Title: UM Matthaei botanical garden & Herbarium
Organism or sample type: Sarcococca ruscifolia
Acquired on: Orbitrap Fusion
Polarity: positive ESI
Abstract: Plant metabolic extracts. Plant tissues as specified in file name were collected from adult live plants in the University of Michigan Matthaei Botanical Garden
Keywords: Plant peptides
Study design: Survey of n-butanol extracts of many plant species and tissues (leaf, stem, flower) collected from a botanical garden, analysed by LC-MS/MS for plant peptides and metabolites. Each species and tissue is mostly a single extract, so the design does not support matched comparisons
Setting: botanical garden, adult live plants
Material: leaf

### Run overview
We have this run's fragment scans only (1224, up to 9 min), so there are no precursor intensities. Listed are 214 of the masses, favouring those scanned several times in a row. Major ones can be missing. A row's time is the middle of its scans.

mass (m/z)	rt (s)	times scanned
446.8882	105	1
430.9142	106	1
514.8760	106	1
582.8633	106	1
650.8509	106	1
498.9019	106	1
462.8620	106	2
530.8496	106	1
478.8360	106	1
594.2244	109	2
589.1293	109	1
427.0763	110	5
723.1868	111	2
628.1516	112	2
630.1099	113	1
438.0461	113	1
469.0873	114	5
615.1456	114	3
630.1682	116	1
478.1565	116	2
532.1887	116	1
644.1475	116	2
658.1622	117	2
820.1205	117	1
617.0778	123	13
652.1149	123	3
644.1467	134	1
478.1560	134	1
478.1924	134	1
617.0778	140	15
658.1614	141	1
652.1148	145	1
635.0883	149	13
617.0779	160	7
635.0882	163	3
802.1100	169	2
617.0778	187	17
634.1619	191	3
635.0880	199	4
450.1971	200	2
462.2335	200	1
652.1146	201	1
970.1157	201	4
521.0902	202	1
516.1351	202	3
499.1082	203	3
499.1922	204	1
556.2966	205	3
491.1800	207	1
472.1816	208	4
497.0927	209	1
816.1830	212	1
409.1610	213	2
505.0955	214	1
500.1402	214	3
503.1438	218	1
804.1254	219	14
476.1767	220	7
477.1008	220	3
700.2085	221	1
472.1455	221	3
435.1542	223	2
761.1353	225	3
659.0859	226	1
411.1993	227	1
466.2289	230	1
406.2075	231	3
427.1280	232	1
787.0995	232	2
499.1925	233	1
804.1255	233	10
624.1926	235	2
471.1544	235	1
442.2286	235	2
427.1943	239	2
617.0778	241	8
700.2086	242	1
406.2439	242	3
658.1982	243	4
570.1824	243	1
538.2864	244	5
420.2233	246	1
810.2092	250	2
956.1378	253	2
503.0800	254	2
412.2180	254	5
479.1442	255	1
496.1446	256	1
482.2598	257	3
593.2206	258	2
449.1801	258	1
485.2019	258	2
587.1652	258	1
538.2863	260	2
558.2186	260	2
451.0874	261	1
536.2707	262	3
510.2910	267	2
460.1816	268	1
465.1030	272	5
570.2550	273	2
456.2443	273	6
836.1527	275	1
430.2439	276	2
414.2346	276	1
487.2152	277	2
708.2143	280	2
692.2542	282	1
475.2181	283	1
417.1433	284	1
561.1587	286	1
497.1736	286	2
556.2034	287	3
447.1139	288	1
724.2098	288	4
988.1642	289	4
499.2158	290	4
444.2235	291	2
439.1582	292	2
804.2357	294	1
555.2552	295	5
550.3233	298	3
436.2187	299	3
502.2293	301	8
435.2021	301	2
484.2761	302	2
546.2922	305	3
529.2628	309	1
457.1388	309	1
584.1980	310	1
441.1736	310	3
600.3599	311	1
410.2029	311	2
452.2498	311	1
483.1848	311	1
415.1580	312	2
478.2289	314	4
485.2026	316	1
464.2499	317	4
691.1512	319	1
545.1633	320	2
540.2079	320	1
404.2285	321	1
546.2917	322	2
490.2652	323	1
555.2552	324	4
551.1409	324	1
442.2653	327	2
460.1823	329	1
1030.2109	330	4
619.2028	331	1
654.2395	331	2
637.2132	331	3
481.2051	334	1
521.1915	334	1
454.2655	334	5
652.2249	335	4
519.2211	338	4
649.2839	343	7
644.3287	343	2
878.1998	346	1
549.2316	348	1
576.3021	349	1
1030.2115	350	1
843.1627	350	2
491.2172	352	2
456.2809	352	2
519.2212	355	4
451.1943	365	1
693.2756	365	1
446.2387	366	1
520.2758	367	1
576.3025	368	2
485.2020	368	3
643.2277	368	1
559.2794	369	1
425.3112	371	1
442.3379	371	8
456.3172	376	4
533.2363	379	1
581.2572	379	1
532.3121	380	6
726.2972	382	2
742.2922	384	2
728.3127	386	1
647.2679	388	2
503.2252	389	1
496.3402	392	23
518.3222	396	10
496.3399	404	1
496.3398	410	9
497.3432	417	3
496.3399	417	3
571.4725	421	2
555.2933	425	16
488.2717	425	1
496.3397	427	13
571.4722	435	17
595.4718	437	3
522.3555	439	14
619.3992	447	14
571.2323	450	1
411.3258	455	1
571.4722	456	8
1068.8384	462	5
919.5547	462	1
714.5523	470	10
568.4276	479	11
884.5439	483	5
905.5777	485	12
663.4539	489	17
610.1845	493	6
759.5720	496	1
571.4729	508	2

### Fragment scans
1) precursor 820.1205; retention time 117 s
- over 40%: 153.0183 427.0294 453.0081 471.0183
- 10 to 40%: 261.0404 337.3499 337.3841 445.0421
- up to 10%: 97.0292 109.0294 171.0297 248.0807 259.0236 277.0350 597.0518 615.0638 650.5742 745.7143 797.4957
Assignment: [M+NH4]+ of C34H26O23; a weak lead is O=C(OC1OC2COC(=O)c3cc(Oc4c(C(=O)O)cc(O)c(O)c4O)c(O)c(O)c3-c3c(cc(O)c(O)c3O)C(=O)OC(C2O)C1O)c1cc(O)c(O)c(O)c1 or something close to it.
Fragment ions:
- 97.0292 C5H5O2+
- 109.0294 C6H5O2+
- 153.0183 C7H5O4+
- 171.0297 C7H7O5+
- 259.0236 C13H7O6+
- 261.0404 C13H9O6+
- 277.0350 C13H9O7+
- 427.0294 C20H11O11+
- 445.0421 C20H13O12+
- 471.0183 C21H11O13+
- 597.0518 C27H17O16+
- 615.0638 C27H19O17+

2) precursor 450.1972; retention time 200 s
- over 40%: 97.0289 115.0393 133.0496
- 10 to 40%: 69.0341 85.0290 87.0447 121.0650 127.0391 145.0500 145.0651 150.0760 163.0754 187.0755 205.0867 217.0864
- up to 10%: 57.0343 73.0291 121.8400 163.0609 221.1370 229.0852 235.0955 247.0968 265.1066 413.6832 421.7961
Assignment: [M+NH4]+ of C19H28O11: osmanthuside H, OCC1(O)COC(OCC2OC(OCCc3ccc(O)cc3)C(O)C(O)C2O)C1O, or an isomer much like it.
Fragment ions:
- 69.0341 C4H5O+
- 73.0291 C3H5O2+
- 85.0290 C4H5O2+
- 87.0447 C4H7O2+
- 97.0289 C5H5O2+
- 115.0393 C5H7O3+
- 121.0650 C8H9O+
- 127.0391 C6H7O3+
- 133.0496 C5H9O4+
- 145.0500 C6H9O4+
- 145.0651 C10H9O+
- 150.0760 C5H12NO4+
- 163.0609 C6H11O5+
- 163.0754 C10H11O2+
- 187.0755 C12H11O2+
- 205.0867 C12H13O3+
- 217.0864 C13H13O3+
- 229.0852 C14H13O3+
- 247.0968 C14H15O4+

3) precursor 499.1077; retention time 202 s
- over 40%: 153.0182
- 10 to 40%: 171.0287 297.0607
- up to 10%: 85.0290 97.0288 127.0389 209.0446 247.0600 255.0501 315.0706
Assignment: [M+H]+ of C21H22O14; a weak lead is COC(=O)c1cc(O)c(O)c(OC2OC(COC(=O)c3cc(O)c(O)c(O)c3)C(O)C(O)C2O)c1 or something close to it.
Fragment ions:
- 127.0389 C6H7O3+
- 153.0182 C7H5O4+
- 171.0287 C7H7O5+
- 209.0446 C10H9O5+
- 255.0501 C11H11O7+
- 297.0607 C13H13O8+
- 315.0706 C13H15O9+

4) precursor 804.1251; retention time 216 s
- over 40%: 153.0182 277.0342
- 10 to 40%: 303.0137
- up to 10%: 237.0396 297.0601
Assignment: [M+NH4]+ of C34H26O22; a weak lead is O=C(OC1OC2COC(=O)c3cc(O)c(O)c(O)c3-c3c(cc(O)c(O)c3O)C(=O)OC(C2O)C1OC(=O)c1cc(O)c(O)c(O)c1)c1cc(O)c(O)c(O)c1 or something close to it. Likely class: Tannins.
Fragment ions:
- 153.0182 C7H5O4+
- 237.0396 C11H9O6+
- 277.0342 C13H9O7+
- 297.0601 C13H13O8+

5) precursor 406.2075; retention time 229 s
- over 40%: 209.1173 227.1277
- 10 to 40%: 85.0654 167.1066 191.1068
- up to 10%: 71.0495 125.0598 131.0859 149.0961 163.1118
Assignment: Neutral formula C18H28O9 ([M+NH4]+); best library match 12:4+3O fatty acyl hexoside, SMILES O=C(O)CC1CCC(=O)C1CC=CCCOC1OC(CO)C(O)C(O)C1O. A positional isomer or stereoisomer could give the same spectrum.
Fragment ions:
- 71.0495 C4H7O+
- 85.0654 C5H9O+
- 131.0859 C10H11+
- 149.0961 C10H13O+
- 163.1118 C11H15O+
- 167.1066 C10H15O2+
- 191.1068 C12H15O2+
- 209.1173 C12H17O3+
- 227.1277 C12H19O4+

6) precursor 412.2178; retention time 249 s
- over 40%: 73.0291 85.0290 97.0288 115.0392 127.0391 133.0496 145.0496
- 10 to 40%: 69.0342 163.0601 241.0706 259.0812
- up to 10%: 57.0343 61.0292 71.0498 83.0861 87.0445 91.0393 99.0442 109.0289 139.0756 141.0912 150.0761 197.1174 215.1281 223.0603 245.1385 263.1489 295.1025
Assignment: Level 2: 3-Hexenylvicianoside | C17H30O10 | [M+NH4]+ | CCC=CCCOC1OC(COC2OCC(O)C(O)C2O)C(O)C(O)C1O Stereochemistry is not determined.
Fragment ions:
- 57.0343 C3H5O+
- 61.0292 C2H5O2+
- 69.0342 C4H5O+
- 71.0498 C4H7O+
- 73.0291 C3H5O2+
- 83.0861 C6H11+
- 85.0290 C4H5O2+
- 91.0393 C3H7O3+
- 97.0288 C5H5O2+
- 99.0442 C5H7O2+
- 109.0289 C6H5O2+
- 115.0392 C5H7O3+
- 127.0391 C6H7O3+
- 133.0496 C5H9O4+
- 139.0756 C8H11O2+
- 141.0912 C8H13O2+
- 145.0496 C6H9O4+
- 150.0761 C5H12NO4+
- 163.0601 C6H11O5+
- 197.1174 C11H17O3+
- 215.1281 C11H19O4+
- 223.0603 C11H11O5+
- 245.1385 C12H21O5+
- 263.1489 C12H23O6+
- 295.1025 C11H19O9+

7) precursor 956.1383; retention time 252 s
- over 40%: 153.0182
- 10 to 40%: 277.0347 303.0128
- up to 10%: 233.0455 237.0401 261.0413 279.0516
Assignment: [M+NH4]+ of C41H30O26; a weak lead is Tellimagrandin II, O=C(OC1OC2COC(=O)c3cc(O)c(O)c(O)c3-c3c(cc(O)c(O)c3O)C(=O)OC2C(OC(=O)c2cc(O)c(O)c(O)c2)C1OC(=O)c1cc(O)c(O)c(O)c1)c1cc(O)c(O)c(O)c1 or something close to it.
Possible structures for C41H30O26 [M+NH4]+ (probability):
- Tellimagrandin II, O=C(OC1OC2COC(=O)c3cc(O)c(O)c(O)c3-c3c(cc(O)c(O)c3O)C(=O)OC2C(OC(=O)c2cc(O)c(O)c(O)c2)C1OC(=O)c1cc(O)c(O)c(O)c1)c1cc(O)c(O)c(O)c1, p=0.33
- Nupharin A, O=C(OCC1OC(OC(=O)c2cc(O)c(O)c(O)c2)C(OC(=O)c2cc(O)c(O)c(O)c2)C2OC(=O)c3cc(O)c(O)c(O)c3-c3c(cc(O)c(O)c3O)C(=O)OC12)c1cc(O)c(O)c(O)c1, p=0.17
- Punicafolin, O=C(OC1OC2COC(=O)c3cc(O)c(O)c(O)c3-c3c(cc(O)c(O)c3O)C(=O)OC(C2OC(=O)c2cc(O)c(O)c(O)c2)C1OC(=O)c1cc(O)c(O)c(O)c1)c1cc(O)c(O)c(O)c1, p=0.05
- O=C1C(O)=CC2C(=O)OC3C(OC(=O)c4cc(O)c(O)c(O)c4)OC(COC(=O)c4cc(O)c(O)c(O)c4)C(OC(=O)c4cc(O)c(O)c(O)c4C2=C1O)C3OC(=O)c1cc(O)c(O)c(O)c1, p=0.04
- none of these, p=0.41
Fragment ions:
- 153.0182 C7H5O4+
- 233.0455 C12H9O5+
- 237.0401 C11H9O6+
- 277.0347 C13H9O7+

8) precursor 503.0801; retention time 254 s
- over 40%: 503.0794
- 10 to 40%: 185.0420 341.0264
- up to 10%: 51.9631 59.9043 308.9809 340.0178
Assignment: [M+Na]+ of C21H20O13; a weak lead is Myricetin-3-O-galactoside, O=c1c(OC2OC(CO)C(O)C(O)C2O)c(-c2cc(O)c(O)c(O)c2)oc2cc(O)cc(O)c12 or something close to it.
Fragment ions:
- 185.0420 C6H10NaO5+
- 341.0264 C15H10NaO8+
- 503.0794 C21H20NaO13+ (precursor)

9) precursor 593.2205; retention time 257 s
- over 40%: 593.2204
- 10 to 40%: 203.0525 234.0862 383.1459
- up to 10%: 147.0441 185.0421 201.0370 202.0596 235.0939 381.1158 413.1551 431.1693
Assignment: [M+Na]+ of C27H38O13; a weak lead is Rourinoside, COc1cc(C(OC2OC(CO)C(O)C(O)C2O)C(CO)Oc2c(OC)cc(CCCO)cc2OC)ccc1O or something close to it.
Possible structures for C27H38O13 [M+Na]+ (probability):
- Rourinoside, COc1cc(C(OC2OC(CO)C(O)C(O)C2O)C(CO)Oc2c(OC)cc(CCCO)cc2OC)ccc1O, p=0.42
- none of these, p=0.58
Fragment ions:
- 185.0421 C6H10NaO5+
- 201.0370 C6H10NaO6+
- 203.0525 C6H12NaO6+
- 234.0862 C11H15NaO4+•
- 235.0939 C11H16NaO4+
- 381.1158 C16H22NaO9+
- 383.1459 C20H24NaO6+
- 593.2204 C27H38NaO13+ (precursor)

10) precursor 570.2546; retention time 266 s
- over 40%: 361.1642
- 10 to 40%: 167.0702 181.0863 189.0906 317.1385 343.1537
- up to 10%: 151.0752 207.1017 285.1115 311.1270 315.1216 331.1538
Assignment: [M+NH4]+ of C27H36O12; a weak lead is COc1cc(C2Oc3c(OC)cc(CCCO)cc3C2COC2OC(CO)C(O)C(O)C2O)cc(OC)c1O or something close to it.
Fragment ions:
- 151.0752 C9H11O2+
- 167.0702 C9H11O3+
- 181.0863 C10H13O3+
- 189.0906 C12H13O2+
- 207.1017 C12H15O3+
- 285.1115 C17H17O4+
- 311.1270 C19H19O4+
- 317.1385 C18H21O5+
- 331.1538 C19H23O5+
- 343.1537 C20H23O5+
- 361.1642 C20H25O6+

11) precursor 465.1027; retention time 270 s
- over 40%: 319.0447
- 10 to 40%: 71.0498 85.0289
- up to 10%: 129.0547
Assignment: C21H20O12, seen as [M+H]+. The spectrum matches Myricitrin, CC1OC(Oc2c(-c3cc(O)c(O)c(O)c3)oc3cc(O)cc(O)c3c2=O)C(O)C(O)C1O (MSI level 2). Regioisomers cannot be ruled out by MS2.
Fragment ions:
- 71.0498 C4H7O+
- 85.0289 C4H5O2+
- 129.0547 C6H9O3+
- 319.0447 C15H11O8+

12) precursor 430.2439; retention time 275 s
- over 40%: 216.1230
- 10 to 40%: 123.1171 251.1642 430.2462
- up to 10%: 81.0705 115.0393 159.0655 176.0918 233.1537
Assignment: Likely COC(=O)CCC(=O)OCCN1C(C)(C)CC(OC(=O)CCC(=O)OC)CC1(C)C (C21H35NO8, [M+H]+).
Possible structures for C21H35NO8 [M+H]+ (probability):
- COC(=O)CCC(=O)OCCN1C(C)(C)CC(OC(=O)CCC(=O)OC)CC1(C)C, p=0.75
- none of these, p=0.25
Fragment ions:
- 115.0393 C5H7O3+ (*C(=O)CCC(=O)OC)
- 123.1171 C9H15+
- 159.0655 C7H11O4+ (*CCOC(=O)CCC(=O)OC)
- 176.0918 C7H14NO4+
- 216.1230 C10H18NO4+
- 233.1537 C15H21O2+
- 251.1642 C15H23O3+
- 430.2462 C21H36NO8+ (precursor)

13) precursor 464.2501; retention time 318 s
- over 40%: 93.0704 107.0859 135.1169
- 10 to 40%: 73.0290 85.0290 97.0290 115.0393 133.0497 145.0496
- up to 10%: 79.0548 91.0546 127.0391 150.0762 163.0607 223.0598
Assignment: [M+NH4]+ of C21H34O10; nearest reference C1C2CC=C(COC3OC(COC4OCC(O)(CO)C4O)C(O)C(O)C3O)C1C2(C)C, or a close isomer. Alternative with the same formula: [(1S,5R)-6,6-Dimethylbicyclo[3.1.1]hept-2-en-2-yl]methyl 6-O-alpha-L-arabinopyranosyl-beta-D-glucopyranoside (CC1(C)C2CC=C(COC3OC(COC4OCC(O)C(O)C4O)C(O)C(O)C3O)C1C2).
Fragment ions:
- 73.0290 C3H5O2+
- 79.0548 C6H7+
- 85.0290 C4H5O2+
- 91.0546 C7H7+
- 93.0704 C7H9+
- 97.0290 C5H5O2+
- 107.0859 C8H11+
- 115.0393 C5H7O3+
- 127.0391 C6H7O3+
- 133.0497 C5H9O4+
- 135.1169 C10H15+
- 145.0496 C6H9O4+
- 150.0762 C5H12NO4+
- 163.0607 C6H11O5+

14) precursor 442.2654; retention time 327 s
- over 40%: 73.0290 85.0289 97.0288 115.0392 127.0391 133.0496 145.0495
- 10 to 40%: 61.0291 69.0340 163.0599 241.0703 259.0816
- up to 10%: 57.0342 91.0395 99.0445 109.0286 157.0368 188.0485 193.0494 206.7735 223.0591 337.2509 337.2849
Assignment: 2-octoxy-6-[[(2S,3R,4S,5R)-3,4,5-trihydroxyoxan-2-yl]oxymethyl]oxane-3,4,5-triol, C19H36O10, [M+NH4]+, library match (level 2). SMILES C1(O)C(O)C(COC2OCC(O)C(O)C2O)OC(OCCCCCCCC)C1O Regioisomers cannot be ruled out by MS2.
Fragment ions:
- 57.0342 C3H5O+
- 61.0291 C2H5O2+
- 69.0340 C4H5O+
- 73.0290 C3H5O2+
- 85.0289 C4H5O2+
- 91.0395 C3H7O3+
- 97.0288 C5H5O2+
- 99.0445 C5H7O2+
- 109.0286 C6H5O2+
- 115.0392 C5H7O3+
- 127.0391 C6H7O3+
- 133.0496 C5H9O4+
- 145.0495 C6H9O4+
- 163.0599 C6H11O5+
- 193.0494 C10H9O4+
- 241.0703 C11H13O6+

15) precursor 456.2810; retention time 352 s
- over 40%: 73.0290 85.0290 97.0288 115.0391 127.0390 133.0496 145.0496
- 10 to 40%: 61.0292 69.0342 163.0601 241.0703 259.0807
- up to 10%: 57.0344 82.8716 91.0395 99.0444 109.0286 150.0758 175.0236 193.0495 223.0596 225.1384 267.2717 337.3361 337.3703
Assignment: [M+NH4]+ of C20H38O10; a weak lead is CCCCCCCCOC1OC(COC2OC(C)C(O)C(O)C2O)C(O)C(O)C1O or something close to it. Likely class: Fatty Acyls.
Fragment ions:
- 57.0344 C3H5O+
- 61.0292 C2H5O2+
- 69.0342 C4H5O+
- 73.0290 C3H5O2+
- 85.0290 C4H5O2+
- 91.0395 C3H7O3+
- 97.0288 C5H5O2+
- 99.0444 C5H7O2+
- 109.0286 C6H5O2+
- 115.0391 C5H7O3+
- 127.0390 C6H7O3+
- 133.0496 C5H9O4+
- 145.0496 C6H9O4+
- 150.0758 C5H12NO4+
- 163.0601 C6H11O5+
- 193.0495 C10H9O4+
- 223.0596 C11H11O5+
- 241.0703 C11H13O6+

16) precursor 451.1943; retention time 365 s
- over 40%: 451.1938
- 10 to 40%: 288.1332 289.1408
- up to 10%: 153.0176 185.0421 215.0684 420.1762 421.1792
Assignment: [M+Na]+ of C21H32O9; a weak lead is CCCCOCC=Cc1cc(OC)c(OC2OC(CO)C(O)C(O)C2O)c(OC)c1 or something close to it.
Fragment ions:
- 185.0421 C6H10NaO5+
- 215.0684 C11H12NaO3+
- 288.1332 C15H21NaO4+•
- 289.1408 C15H22NaO4+
- 420.1762 C20H29NaO8+•
- 451.1938 C21H32NaO9+ (precursor)

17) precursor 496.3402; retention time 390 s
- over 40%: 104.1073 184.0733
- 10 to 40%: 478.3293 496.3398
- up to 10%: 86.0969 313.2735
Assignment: [M+H]+ of LPC 16:0, C24H50NO7P (rule-based lipid annotation). Branching and the place of the chain on the backbone are not determined.
Fragment ions:
- 86.0969 C5H12N+
- 104.1073 C5H14NO+
- 184.0733 C5H15NO4P+
- 478.3293 C24H49NO6P+ (H2O lost)
- 496.3398 C24H51NO7P+ (precursor)

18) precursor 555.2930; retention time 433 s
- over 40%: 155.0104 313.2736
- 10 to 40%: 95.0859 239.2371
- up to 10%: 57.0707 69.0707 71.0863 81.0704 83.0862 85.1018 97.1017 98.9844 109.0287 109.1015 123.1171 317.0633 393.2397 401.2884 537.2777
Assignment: Likely the lipid LPI 16:0 (C25H49O12P, [M+H-H2O]+).
Fragment ions:
- 57.0707 C4H9+
- 71.0863 C5H11+
- 81.0704 C6H9+
- 83.0862 C6H11+
- 85.1018 C6H13+
- 95.0859 C7H11+
- 98.9844 H4O4P+
- 109.0287 C6H5O2+
- 109.1015 C8H13+
- 123.1171 C9H15+
- 155.0104 C3H8O5P+
- 239.2371 C16H31O+
- 313.2736 C19H37O3+
- 317.0633 C9H18O10P+
- 393.2397 C19H38O6P+

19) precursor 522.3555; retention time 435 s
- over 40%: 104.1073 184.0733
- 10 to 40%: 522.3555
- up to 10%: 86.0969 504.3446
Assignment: LPC 18:1, C26H52NO7P, [M+H]+; lysophosphatidylcholine by its class-specific fragments.
Fragment ions:
- 86.0969 C5H12N+
- 104.1073 C5H14NO+
- 184.0733 C5H15NO4P+
- 504.3446 C26H51NO6P+ (H2O lost)
- 522.3555 C26H53NO7P+ (precursor)

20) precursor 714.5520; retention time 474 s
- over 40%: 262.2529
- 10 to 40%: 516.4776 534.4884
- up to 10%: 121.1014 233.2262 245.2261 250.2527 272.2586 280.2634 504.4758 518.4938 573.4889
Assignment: A weak lead: HexCer 34:2;O3, C40H75NO9, [M+H]+.
Fragment ions:
- 245.2261 C18H29+
- 250.2527 C17H32N+
- 262.2529 C18H32N+
- 272.2586 C16H34NO2+
- 280.2634 C18H34NO+
- 516.4776 C34H62NO2+
- 518.4938 C34H64NO2+
- 534.4884 C34H64NO3+
- 573.4889 C37H65O4+

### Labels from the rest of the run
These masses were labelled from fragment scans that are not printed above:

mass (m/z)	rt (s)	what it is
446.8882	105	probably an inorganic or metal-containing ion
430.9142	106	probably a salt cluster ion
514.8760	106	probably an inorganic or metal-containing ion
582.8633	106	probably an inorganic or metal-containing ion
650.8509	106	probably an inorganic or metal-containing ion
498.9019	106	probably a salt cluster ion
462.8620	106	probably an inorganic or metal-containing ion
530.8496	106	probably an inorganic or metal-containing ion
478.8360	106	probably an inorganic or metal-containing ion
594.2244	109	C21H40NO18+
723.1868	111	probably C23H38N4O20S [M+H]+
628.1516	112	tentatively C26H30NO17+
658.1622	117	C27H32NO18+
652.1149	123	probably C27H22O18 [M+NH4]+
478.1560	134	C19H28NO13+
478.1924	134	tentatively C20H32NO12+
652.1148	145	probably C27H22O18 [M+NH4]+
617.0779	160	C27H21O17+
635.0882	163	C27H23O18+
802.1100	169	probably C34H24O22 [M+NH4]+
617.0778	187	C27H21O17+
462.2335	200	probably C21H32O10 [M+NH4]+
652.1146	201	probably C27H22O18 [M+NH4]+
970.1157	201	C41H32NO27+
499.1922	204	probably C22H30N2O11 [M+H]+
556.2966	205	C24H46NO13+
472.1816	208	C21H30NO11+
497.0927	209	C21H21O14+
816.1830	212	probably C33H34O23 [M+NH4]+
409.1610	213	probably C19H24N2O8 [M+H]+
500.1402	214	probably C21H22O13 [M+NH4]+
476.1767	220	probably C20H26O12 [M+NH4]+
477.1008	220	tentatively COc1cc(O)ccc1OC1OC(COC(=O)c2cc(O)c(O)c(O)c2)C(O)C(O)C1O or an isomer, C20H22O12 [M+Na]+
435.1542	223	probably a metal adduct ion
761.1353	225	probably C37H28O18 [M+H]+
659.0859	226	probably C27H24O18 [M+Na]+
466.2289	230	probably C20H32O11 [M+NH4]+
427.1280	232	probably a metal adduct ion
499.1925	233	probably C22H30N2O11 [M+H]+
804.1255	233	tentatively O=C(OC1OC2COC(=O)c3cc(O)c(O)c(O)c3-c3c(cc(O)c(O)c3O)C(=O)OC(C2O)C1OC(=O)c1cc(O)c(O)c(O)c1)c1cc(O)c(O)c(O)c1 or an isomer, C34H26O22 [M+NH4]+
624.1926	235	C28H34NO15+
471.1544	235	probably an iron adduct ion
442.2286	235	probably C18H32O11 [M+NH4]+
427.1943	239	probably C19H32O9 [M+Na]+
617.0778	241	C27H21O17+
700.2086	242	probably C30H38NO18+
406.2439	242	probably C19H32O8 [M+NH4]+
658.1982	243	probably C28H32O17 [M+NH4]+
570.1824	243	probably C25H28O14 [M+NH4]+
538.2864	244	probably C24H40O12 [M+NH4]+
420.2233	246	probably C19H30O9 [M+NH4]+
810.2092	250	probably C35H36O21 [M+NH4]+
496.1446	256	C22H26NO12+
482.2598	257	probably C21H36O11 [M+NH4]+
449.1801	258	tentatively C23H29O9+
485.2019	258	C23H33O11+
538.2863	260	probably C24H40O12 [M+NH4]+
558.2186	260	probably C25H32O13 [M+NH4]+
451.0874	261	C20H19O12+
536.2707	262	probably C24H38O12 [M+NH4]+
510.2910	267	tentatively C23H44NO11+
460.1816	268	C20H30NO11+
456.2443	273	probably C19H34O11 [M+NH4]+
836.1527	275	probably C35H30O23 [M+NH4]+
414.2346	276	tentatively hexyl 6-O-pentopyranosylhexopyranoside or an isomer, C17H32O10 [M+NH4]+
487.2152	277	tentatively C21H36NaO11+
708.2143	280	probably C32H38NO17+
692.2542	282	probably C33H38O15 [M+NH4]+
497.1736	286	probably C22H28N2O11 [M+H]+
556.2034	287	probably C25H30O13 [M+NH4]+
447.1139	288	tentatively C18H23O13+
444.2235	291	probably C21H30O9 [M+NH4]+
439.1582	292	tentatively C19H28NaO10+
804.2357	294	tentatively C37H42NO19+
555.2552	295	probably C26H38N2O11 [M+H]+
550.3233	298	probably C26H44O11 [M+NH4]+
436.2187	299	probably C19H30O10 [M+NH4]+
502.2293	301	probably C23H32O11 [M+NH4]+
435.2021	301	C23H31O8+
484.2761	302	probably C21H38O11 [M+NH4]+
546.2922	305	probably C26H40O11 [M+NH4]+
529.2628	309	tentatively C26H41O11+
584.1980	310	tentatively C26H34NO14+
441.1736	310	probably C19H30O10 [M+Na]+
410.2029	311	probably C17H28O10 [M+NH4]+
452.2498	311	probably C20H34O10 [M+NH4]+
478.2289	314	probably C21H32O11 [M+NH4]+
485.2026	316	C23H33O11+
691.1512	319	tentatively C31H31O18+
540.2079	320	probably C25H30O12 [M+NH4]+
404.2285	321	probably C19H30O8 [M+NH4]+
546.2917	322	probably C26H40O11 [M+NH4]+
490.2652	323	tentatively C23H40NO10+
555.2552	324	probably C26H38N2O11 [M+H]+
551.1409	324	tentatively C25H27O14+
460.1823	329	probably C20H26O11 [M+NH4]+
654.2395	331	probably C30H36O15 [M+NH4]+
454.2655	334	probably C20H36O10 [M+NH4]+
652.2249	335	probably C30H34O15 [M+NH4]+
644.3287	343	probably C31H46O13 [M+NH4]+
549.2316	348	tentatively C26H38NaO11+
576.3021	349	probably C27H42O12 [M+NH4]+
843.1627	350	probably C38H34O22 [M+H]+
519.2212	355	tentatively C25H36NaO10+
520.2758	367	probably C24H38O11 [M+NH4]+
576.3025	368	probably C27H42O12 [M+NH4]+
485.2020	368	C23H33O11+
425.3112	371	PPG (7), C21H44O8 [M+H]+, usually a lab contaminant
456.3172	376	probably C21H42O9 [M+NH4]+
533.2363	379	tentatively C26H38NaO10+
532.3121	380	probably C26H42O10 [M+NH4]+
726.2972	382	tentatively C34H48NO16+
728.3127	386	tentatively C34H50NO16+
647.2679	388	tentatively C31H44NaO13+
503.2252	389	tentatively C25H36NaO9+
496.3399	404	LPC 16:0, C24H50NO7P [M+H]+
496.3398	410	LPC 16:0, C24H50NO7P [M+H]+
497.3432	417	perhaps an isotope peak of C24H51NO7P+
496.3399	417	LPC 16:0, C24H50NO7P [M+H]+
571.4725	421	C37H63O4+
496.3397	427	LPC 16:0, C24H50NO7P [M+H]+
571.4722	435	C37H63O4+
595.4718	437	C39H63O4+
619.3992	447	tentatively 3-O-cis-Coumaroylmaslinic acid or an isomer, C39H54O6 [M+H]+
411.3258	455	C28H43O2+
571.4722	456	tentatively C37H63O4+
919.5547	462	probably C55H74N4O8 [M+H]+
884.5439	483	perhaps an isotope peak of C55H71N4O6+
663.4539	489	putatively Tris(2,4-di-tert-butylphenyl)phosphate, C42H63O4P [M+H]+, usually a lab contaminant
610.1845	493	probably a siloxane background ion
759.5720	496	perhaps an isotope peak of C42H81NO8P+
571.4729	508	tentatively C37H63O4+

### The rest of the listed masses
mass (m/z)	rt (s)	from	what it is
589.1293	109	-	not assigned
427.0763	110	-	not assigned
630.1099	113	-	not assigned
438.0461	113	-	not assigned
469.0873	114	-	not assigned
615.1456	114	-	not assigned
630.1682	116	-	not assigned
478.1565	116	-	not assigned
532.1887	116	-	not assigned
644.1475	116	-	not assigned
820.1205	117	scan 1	tentatively O=C(OC1OC2COC(=O)c3cc(Oc4c(C(=O)O)cc(O)c(O)c4O)c(O)c(O)c3-c3c(cc(O)c(O)c3O)C(=O)OC(C2O)C1O)c1cc(O)c(O)c(O)c1 or an isomer, C34H26O23 [M+NH4]+
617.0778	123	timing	probably [M+H-H2O]+ of the molecule that gives 652.1149 (C27H22O18)
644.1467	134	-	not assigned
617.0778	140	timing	probably [M+H-H2O]+ of the molecule that gives 652.1148 (C27H22O18)
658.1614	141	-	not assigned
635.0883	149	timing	probably [M+H]+ of the molecule that gives 652.1148 (C27H22O18)
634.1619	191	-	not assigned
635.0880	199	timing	probably [M+H]+ of the molecule that gives 652.1146 (C27H22O18)
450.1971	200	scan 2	osmanthuside H or an isomer, C19H28O11 [M+NH4]+
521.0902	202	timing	probably [M+Na]+ of the molecule that gives 499.1082 (C21H22O14)
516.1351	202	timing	probably [M+NH4]+ of the molecule that gives 499.1082 (C21H22O14)
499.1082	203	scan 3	tentatively COC(=O)c1cc(O)c(O)c(OC2OC(COC(=O)c3cc(O)c(O)c(O)c3)C(O)C(O)C2O)c1 or an isomer, C21H22O14 [M+H]+
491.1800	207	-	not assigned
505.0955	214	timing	probably [M+Na]+ of the molecule that gives 500.1402 (C21H22O13)
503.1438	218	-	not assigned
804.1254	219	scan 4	tentatively O=C(OC1OC2COC(=O)c3cc(O)c(O)c(O)c3-c3c(cc(O)c(O)c3O)C(=O)OC(C2O)C1OC(=O)c1cc(O)c(O)c(O)c1)c1cc(O)c(O)c(O)c1 or an isomer, C34H26O22 [M+NH4]+
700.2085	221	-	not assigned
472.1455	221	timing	probably [M+NH4]+ of the molecule that gives 477.1008 (C20H22O12)
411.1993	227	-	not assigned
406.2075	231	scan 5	putatively 12:4+3O fatty acyl hexoside or an isomer, C18H28O9 [M+NH4]+
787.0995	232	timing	probably [M+H]+ of the molecule that gives 804.1255 (C34H26O22)
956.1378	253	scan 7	tentatively Tellimagrandin II or an isomer, C41H30O26 [M+NH4]+
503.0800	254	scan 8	tentatively Myricetin-3-O-galactoside or an isomer, C21H20O13 [M+Na]+
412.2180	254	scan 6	putatively 3-Hexenylvicianoside or an isomer, C17H30O10 [M+NH4]+
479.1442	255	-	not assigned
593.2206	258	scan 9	tentatively Rourinoside or an isomer, C27H38O13 [M+Na]+
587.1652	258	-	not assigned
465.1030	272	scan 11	putatively Myricitrin or an isomer, C21H20O12 [M+H]+
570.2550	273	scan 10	tentatively COc1cc(C2Oc3c(OC)cc(CCCO)cc3C2COC2OC(CO)C(O)C(O)C2O)cc(OC)c1O or an isomer, C27H36O12 [M+NH4]+
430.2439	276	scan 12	likely COC(=O)CCC(=O)OCCN1C(C)(C)CC(OC(=O)CCC(=O)OC)CC1(C)C, C21H35NO8 [M+H]+, usually a lab contaminant
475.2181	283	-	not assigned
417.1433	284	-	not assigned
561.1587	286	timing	probably [M+Na]+ of the molecule that gives 556.2034 (C25H30O13)
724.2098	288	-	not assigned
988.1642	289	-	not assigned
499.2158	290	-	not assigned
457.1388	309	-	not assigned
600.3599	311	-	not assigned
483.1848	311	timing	probably [M+Na]+ of the molecule that gives 478.2289 (C21H32O11)
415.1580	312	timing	probably [M+Na]+ of the molecule that gives 410.2029 (C17H28O10)
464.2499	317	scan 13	tentatively CC1(C)C2CC=C(COC3OC(COC4OCC(O)(CO)C4O)C(O)C(O)C3O)C1C2 or an isomer, C21H34O10 [M+NH4]+
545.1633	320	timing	probably [M+Na]+ of the molecule that gives 540.2079 (C25H30O12)
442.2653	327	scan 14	putatively 2-octoxy-6-[[(2S,3R,4S,5R)-3,4,5-trihydroxyoxan-2-yl]oxymethyl]oxane-3,4,5-triol or an isomer, C19H36O10 [M+NH4]+
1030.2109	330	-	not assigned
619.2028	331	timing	probably [M+H-H2O]+ of the molecule that gives 654.2395 (C30H36O15)
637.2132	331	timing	probably [M+H]+ of the molecule that gives 654.2395 (C30H36O15)
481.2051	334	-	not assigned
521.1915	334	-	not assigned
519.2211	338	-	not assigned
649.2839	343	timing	probably [M+Na]+ of the molecule that gives 644.3287 (C31H46O13)
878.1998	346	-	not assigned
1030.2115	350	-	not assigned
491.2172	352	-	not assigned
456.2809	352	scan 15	tentatively CCCCCCCCOC1OC(COC2OC(C)C(O)C(O)C2O)C(O)C(O)C1O or an isomer, C20H38O10 [M+NH4]+
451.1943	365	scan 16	tentatively CCCCOCC=Cc1cc(OC)c(OC2OC(CO)C(O)C(O)C2O)c(OC)c1 or an isomer, C21H32O9 [M+Na]+
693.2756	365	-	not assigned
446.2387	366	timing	probably [M+NH4]+ of the molecule that gives 451.1943 (C21H32O9)
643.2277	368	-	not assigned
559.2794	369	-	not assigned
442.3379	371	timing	probably [M+NH4]+ of the molecule that gives 425.3112 (PPG (7)), usually a lab contaminant
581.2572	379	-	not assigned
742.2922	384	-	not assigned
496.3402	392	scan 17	LPC 16:0, C24H50NO7P [M+H]+
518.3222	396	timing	probably [M+Na]+ of the molecule that gives 496.3402 (LPC 16:0)
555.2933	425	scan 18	likely LPI 16:0, C25H49O12P [M+H-H2O]+
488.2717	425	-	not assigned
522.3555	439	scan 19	LPC 18:1, C26H52NO7P [M+H]+
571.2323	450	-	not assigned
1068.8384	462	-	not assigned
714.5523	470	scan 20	tentatively HexCer 34:2;O3, C40H75NO9 [M+H]+
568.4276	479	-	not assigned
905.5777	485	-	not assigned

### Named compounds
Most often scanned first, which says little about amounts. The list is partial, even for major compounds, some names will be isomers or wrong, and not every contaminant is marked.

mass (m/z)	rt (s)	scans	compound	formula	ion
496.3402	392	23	LPC 16:0	C24H50NO7P	[M+H]+
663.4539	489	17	putatively Tris(2,4-di-tert-butylphenyl)phosphate, usually a lab contaminant	C42H63O4P	[M+H]+
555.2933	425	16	likely LPI 16:0	C25H49O12P	[M+H-H2O]+
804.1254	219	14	tentatively O=C(OC1OC2COC(=O)c3cc(O)c(O)c(O)c3-c3c(cc(O)c(O)c3O)C(=O)OC(C2O)C1OC(=O)c1cc(O)c(O)c(O)c1)c1cc(O)c(O)c(O)c1 or an isomer	C34H26O22	[M+NH4]+
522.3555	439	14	LPC 18:1	C26H52NO7P	[M+H]+
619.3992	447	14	tentatively 3-O-cis-Coumaroylmaslinic acid or an isomer	C39H54O6	[M+H]+
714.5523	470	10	tentatively HexCer 34:2;O3	C40H75NO9	[M+H]+
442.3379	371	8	PPG (7), usually a lab contaminant	C21H44O8	probably [M+NH4]+
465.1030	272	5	putatively Myricitrin or an isomer	C21H20O12	[M+H]+
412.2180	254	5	putatively 3-Hexenylvicianoside or an isomer	C17H30O10	[M+NH4]+
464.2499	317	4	tentatively CC1(C)C2CC=C(COC3OC(COC4OCC(O)(CO)C4O)C(O)C(O)C3O)C1C2 or an isomer	C21H34O10	[M+NH4]+
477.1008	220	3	tentatively COc1cc(O)ccc1OC1OC(COC(=O)c2cc(O)c(O)c(O)c2)C(O)C(O)C1O or an isomer	C20H22O12	[M+Na]+
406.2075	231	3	putatively 12:4+3O fatty acyl hexoside or an isomer	C18H28O9	[M+NH4]+
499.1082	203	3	tentatively COC(=O)c1cc(O)c(O)c(OC2OC(COC(=O)c3cc(O)c(O)c(O)c3)C(O)C(O)C2O)c1 or an isomer	C21H22O14	[M+H]+
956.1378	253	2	tentatively Tellimagrandin II or an isomer	C41H30O26	[M+NH4]+
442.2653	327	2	putatively 2-octoxy-6-[[(2S,3R,4S,5R)-3,4,5-trihydroxyoxan-2-yl]oxymethyl]oxane-3,4,5-triol or an isomer	C19H36O10	[M+NH4]+
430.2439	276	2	likely COC(=O)CCC(=O)OCCN1C(C)(C)CC(OC(=O)CCC(=O)OC)CC1(C)C, usually a lab contaminant	C21H35NO8	[M+H]+
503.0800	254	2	tentatively Myricetin-3-O-galactoside or an isomer	C21H20O13	[M+Na]+
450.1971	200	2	osmanthuside H or an isomer	C19H28O11	[M+NH4]+
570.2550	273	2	tentatively COc1cc(C2Oc3c(OC)cc(CCCO)cc3C2COC2OC(CO)C(O)C(O)C2O)cc(OC)c1O or an isomer	C27H36O12	[M+NH4]+
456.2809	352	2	tentatively CCCCCCCCOC1OC(COC2OC(C)C(O)C(O)C2O)C(O)C(O)C1O or an isomer	C20H38O10	[M+NH4]+
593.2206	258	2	tentatively Rourinoside or an isomer	C27H38O13	[M+Na]+
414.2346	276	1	tentatively hexyl 6-O-pentopyranosylhexopyranoside or an isomer	C17H32O10	[M+NH4]+
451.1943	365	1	tentatively CCCCOCC=Cc1cc(OC)c(OC2OC(CO)C(O)C(O)C2O)c(OC)c1 or an isomer	C21H32O9	[M+Na]+
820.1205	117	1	tentatively O=C(OC1OC2COC(=O)c3cc(Oc4c(C(=O)O)cc(O)c(O)c4O)c(O)c(O)c3-c3c(cc(O)c(O)c3O)C(=O)OC(C2O)C1O)c1cc(O)c(O)c(O)c1 or an isomer	C34H26O23	[M+NH4]+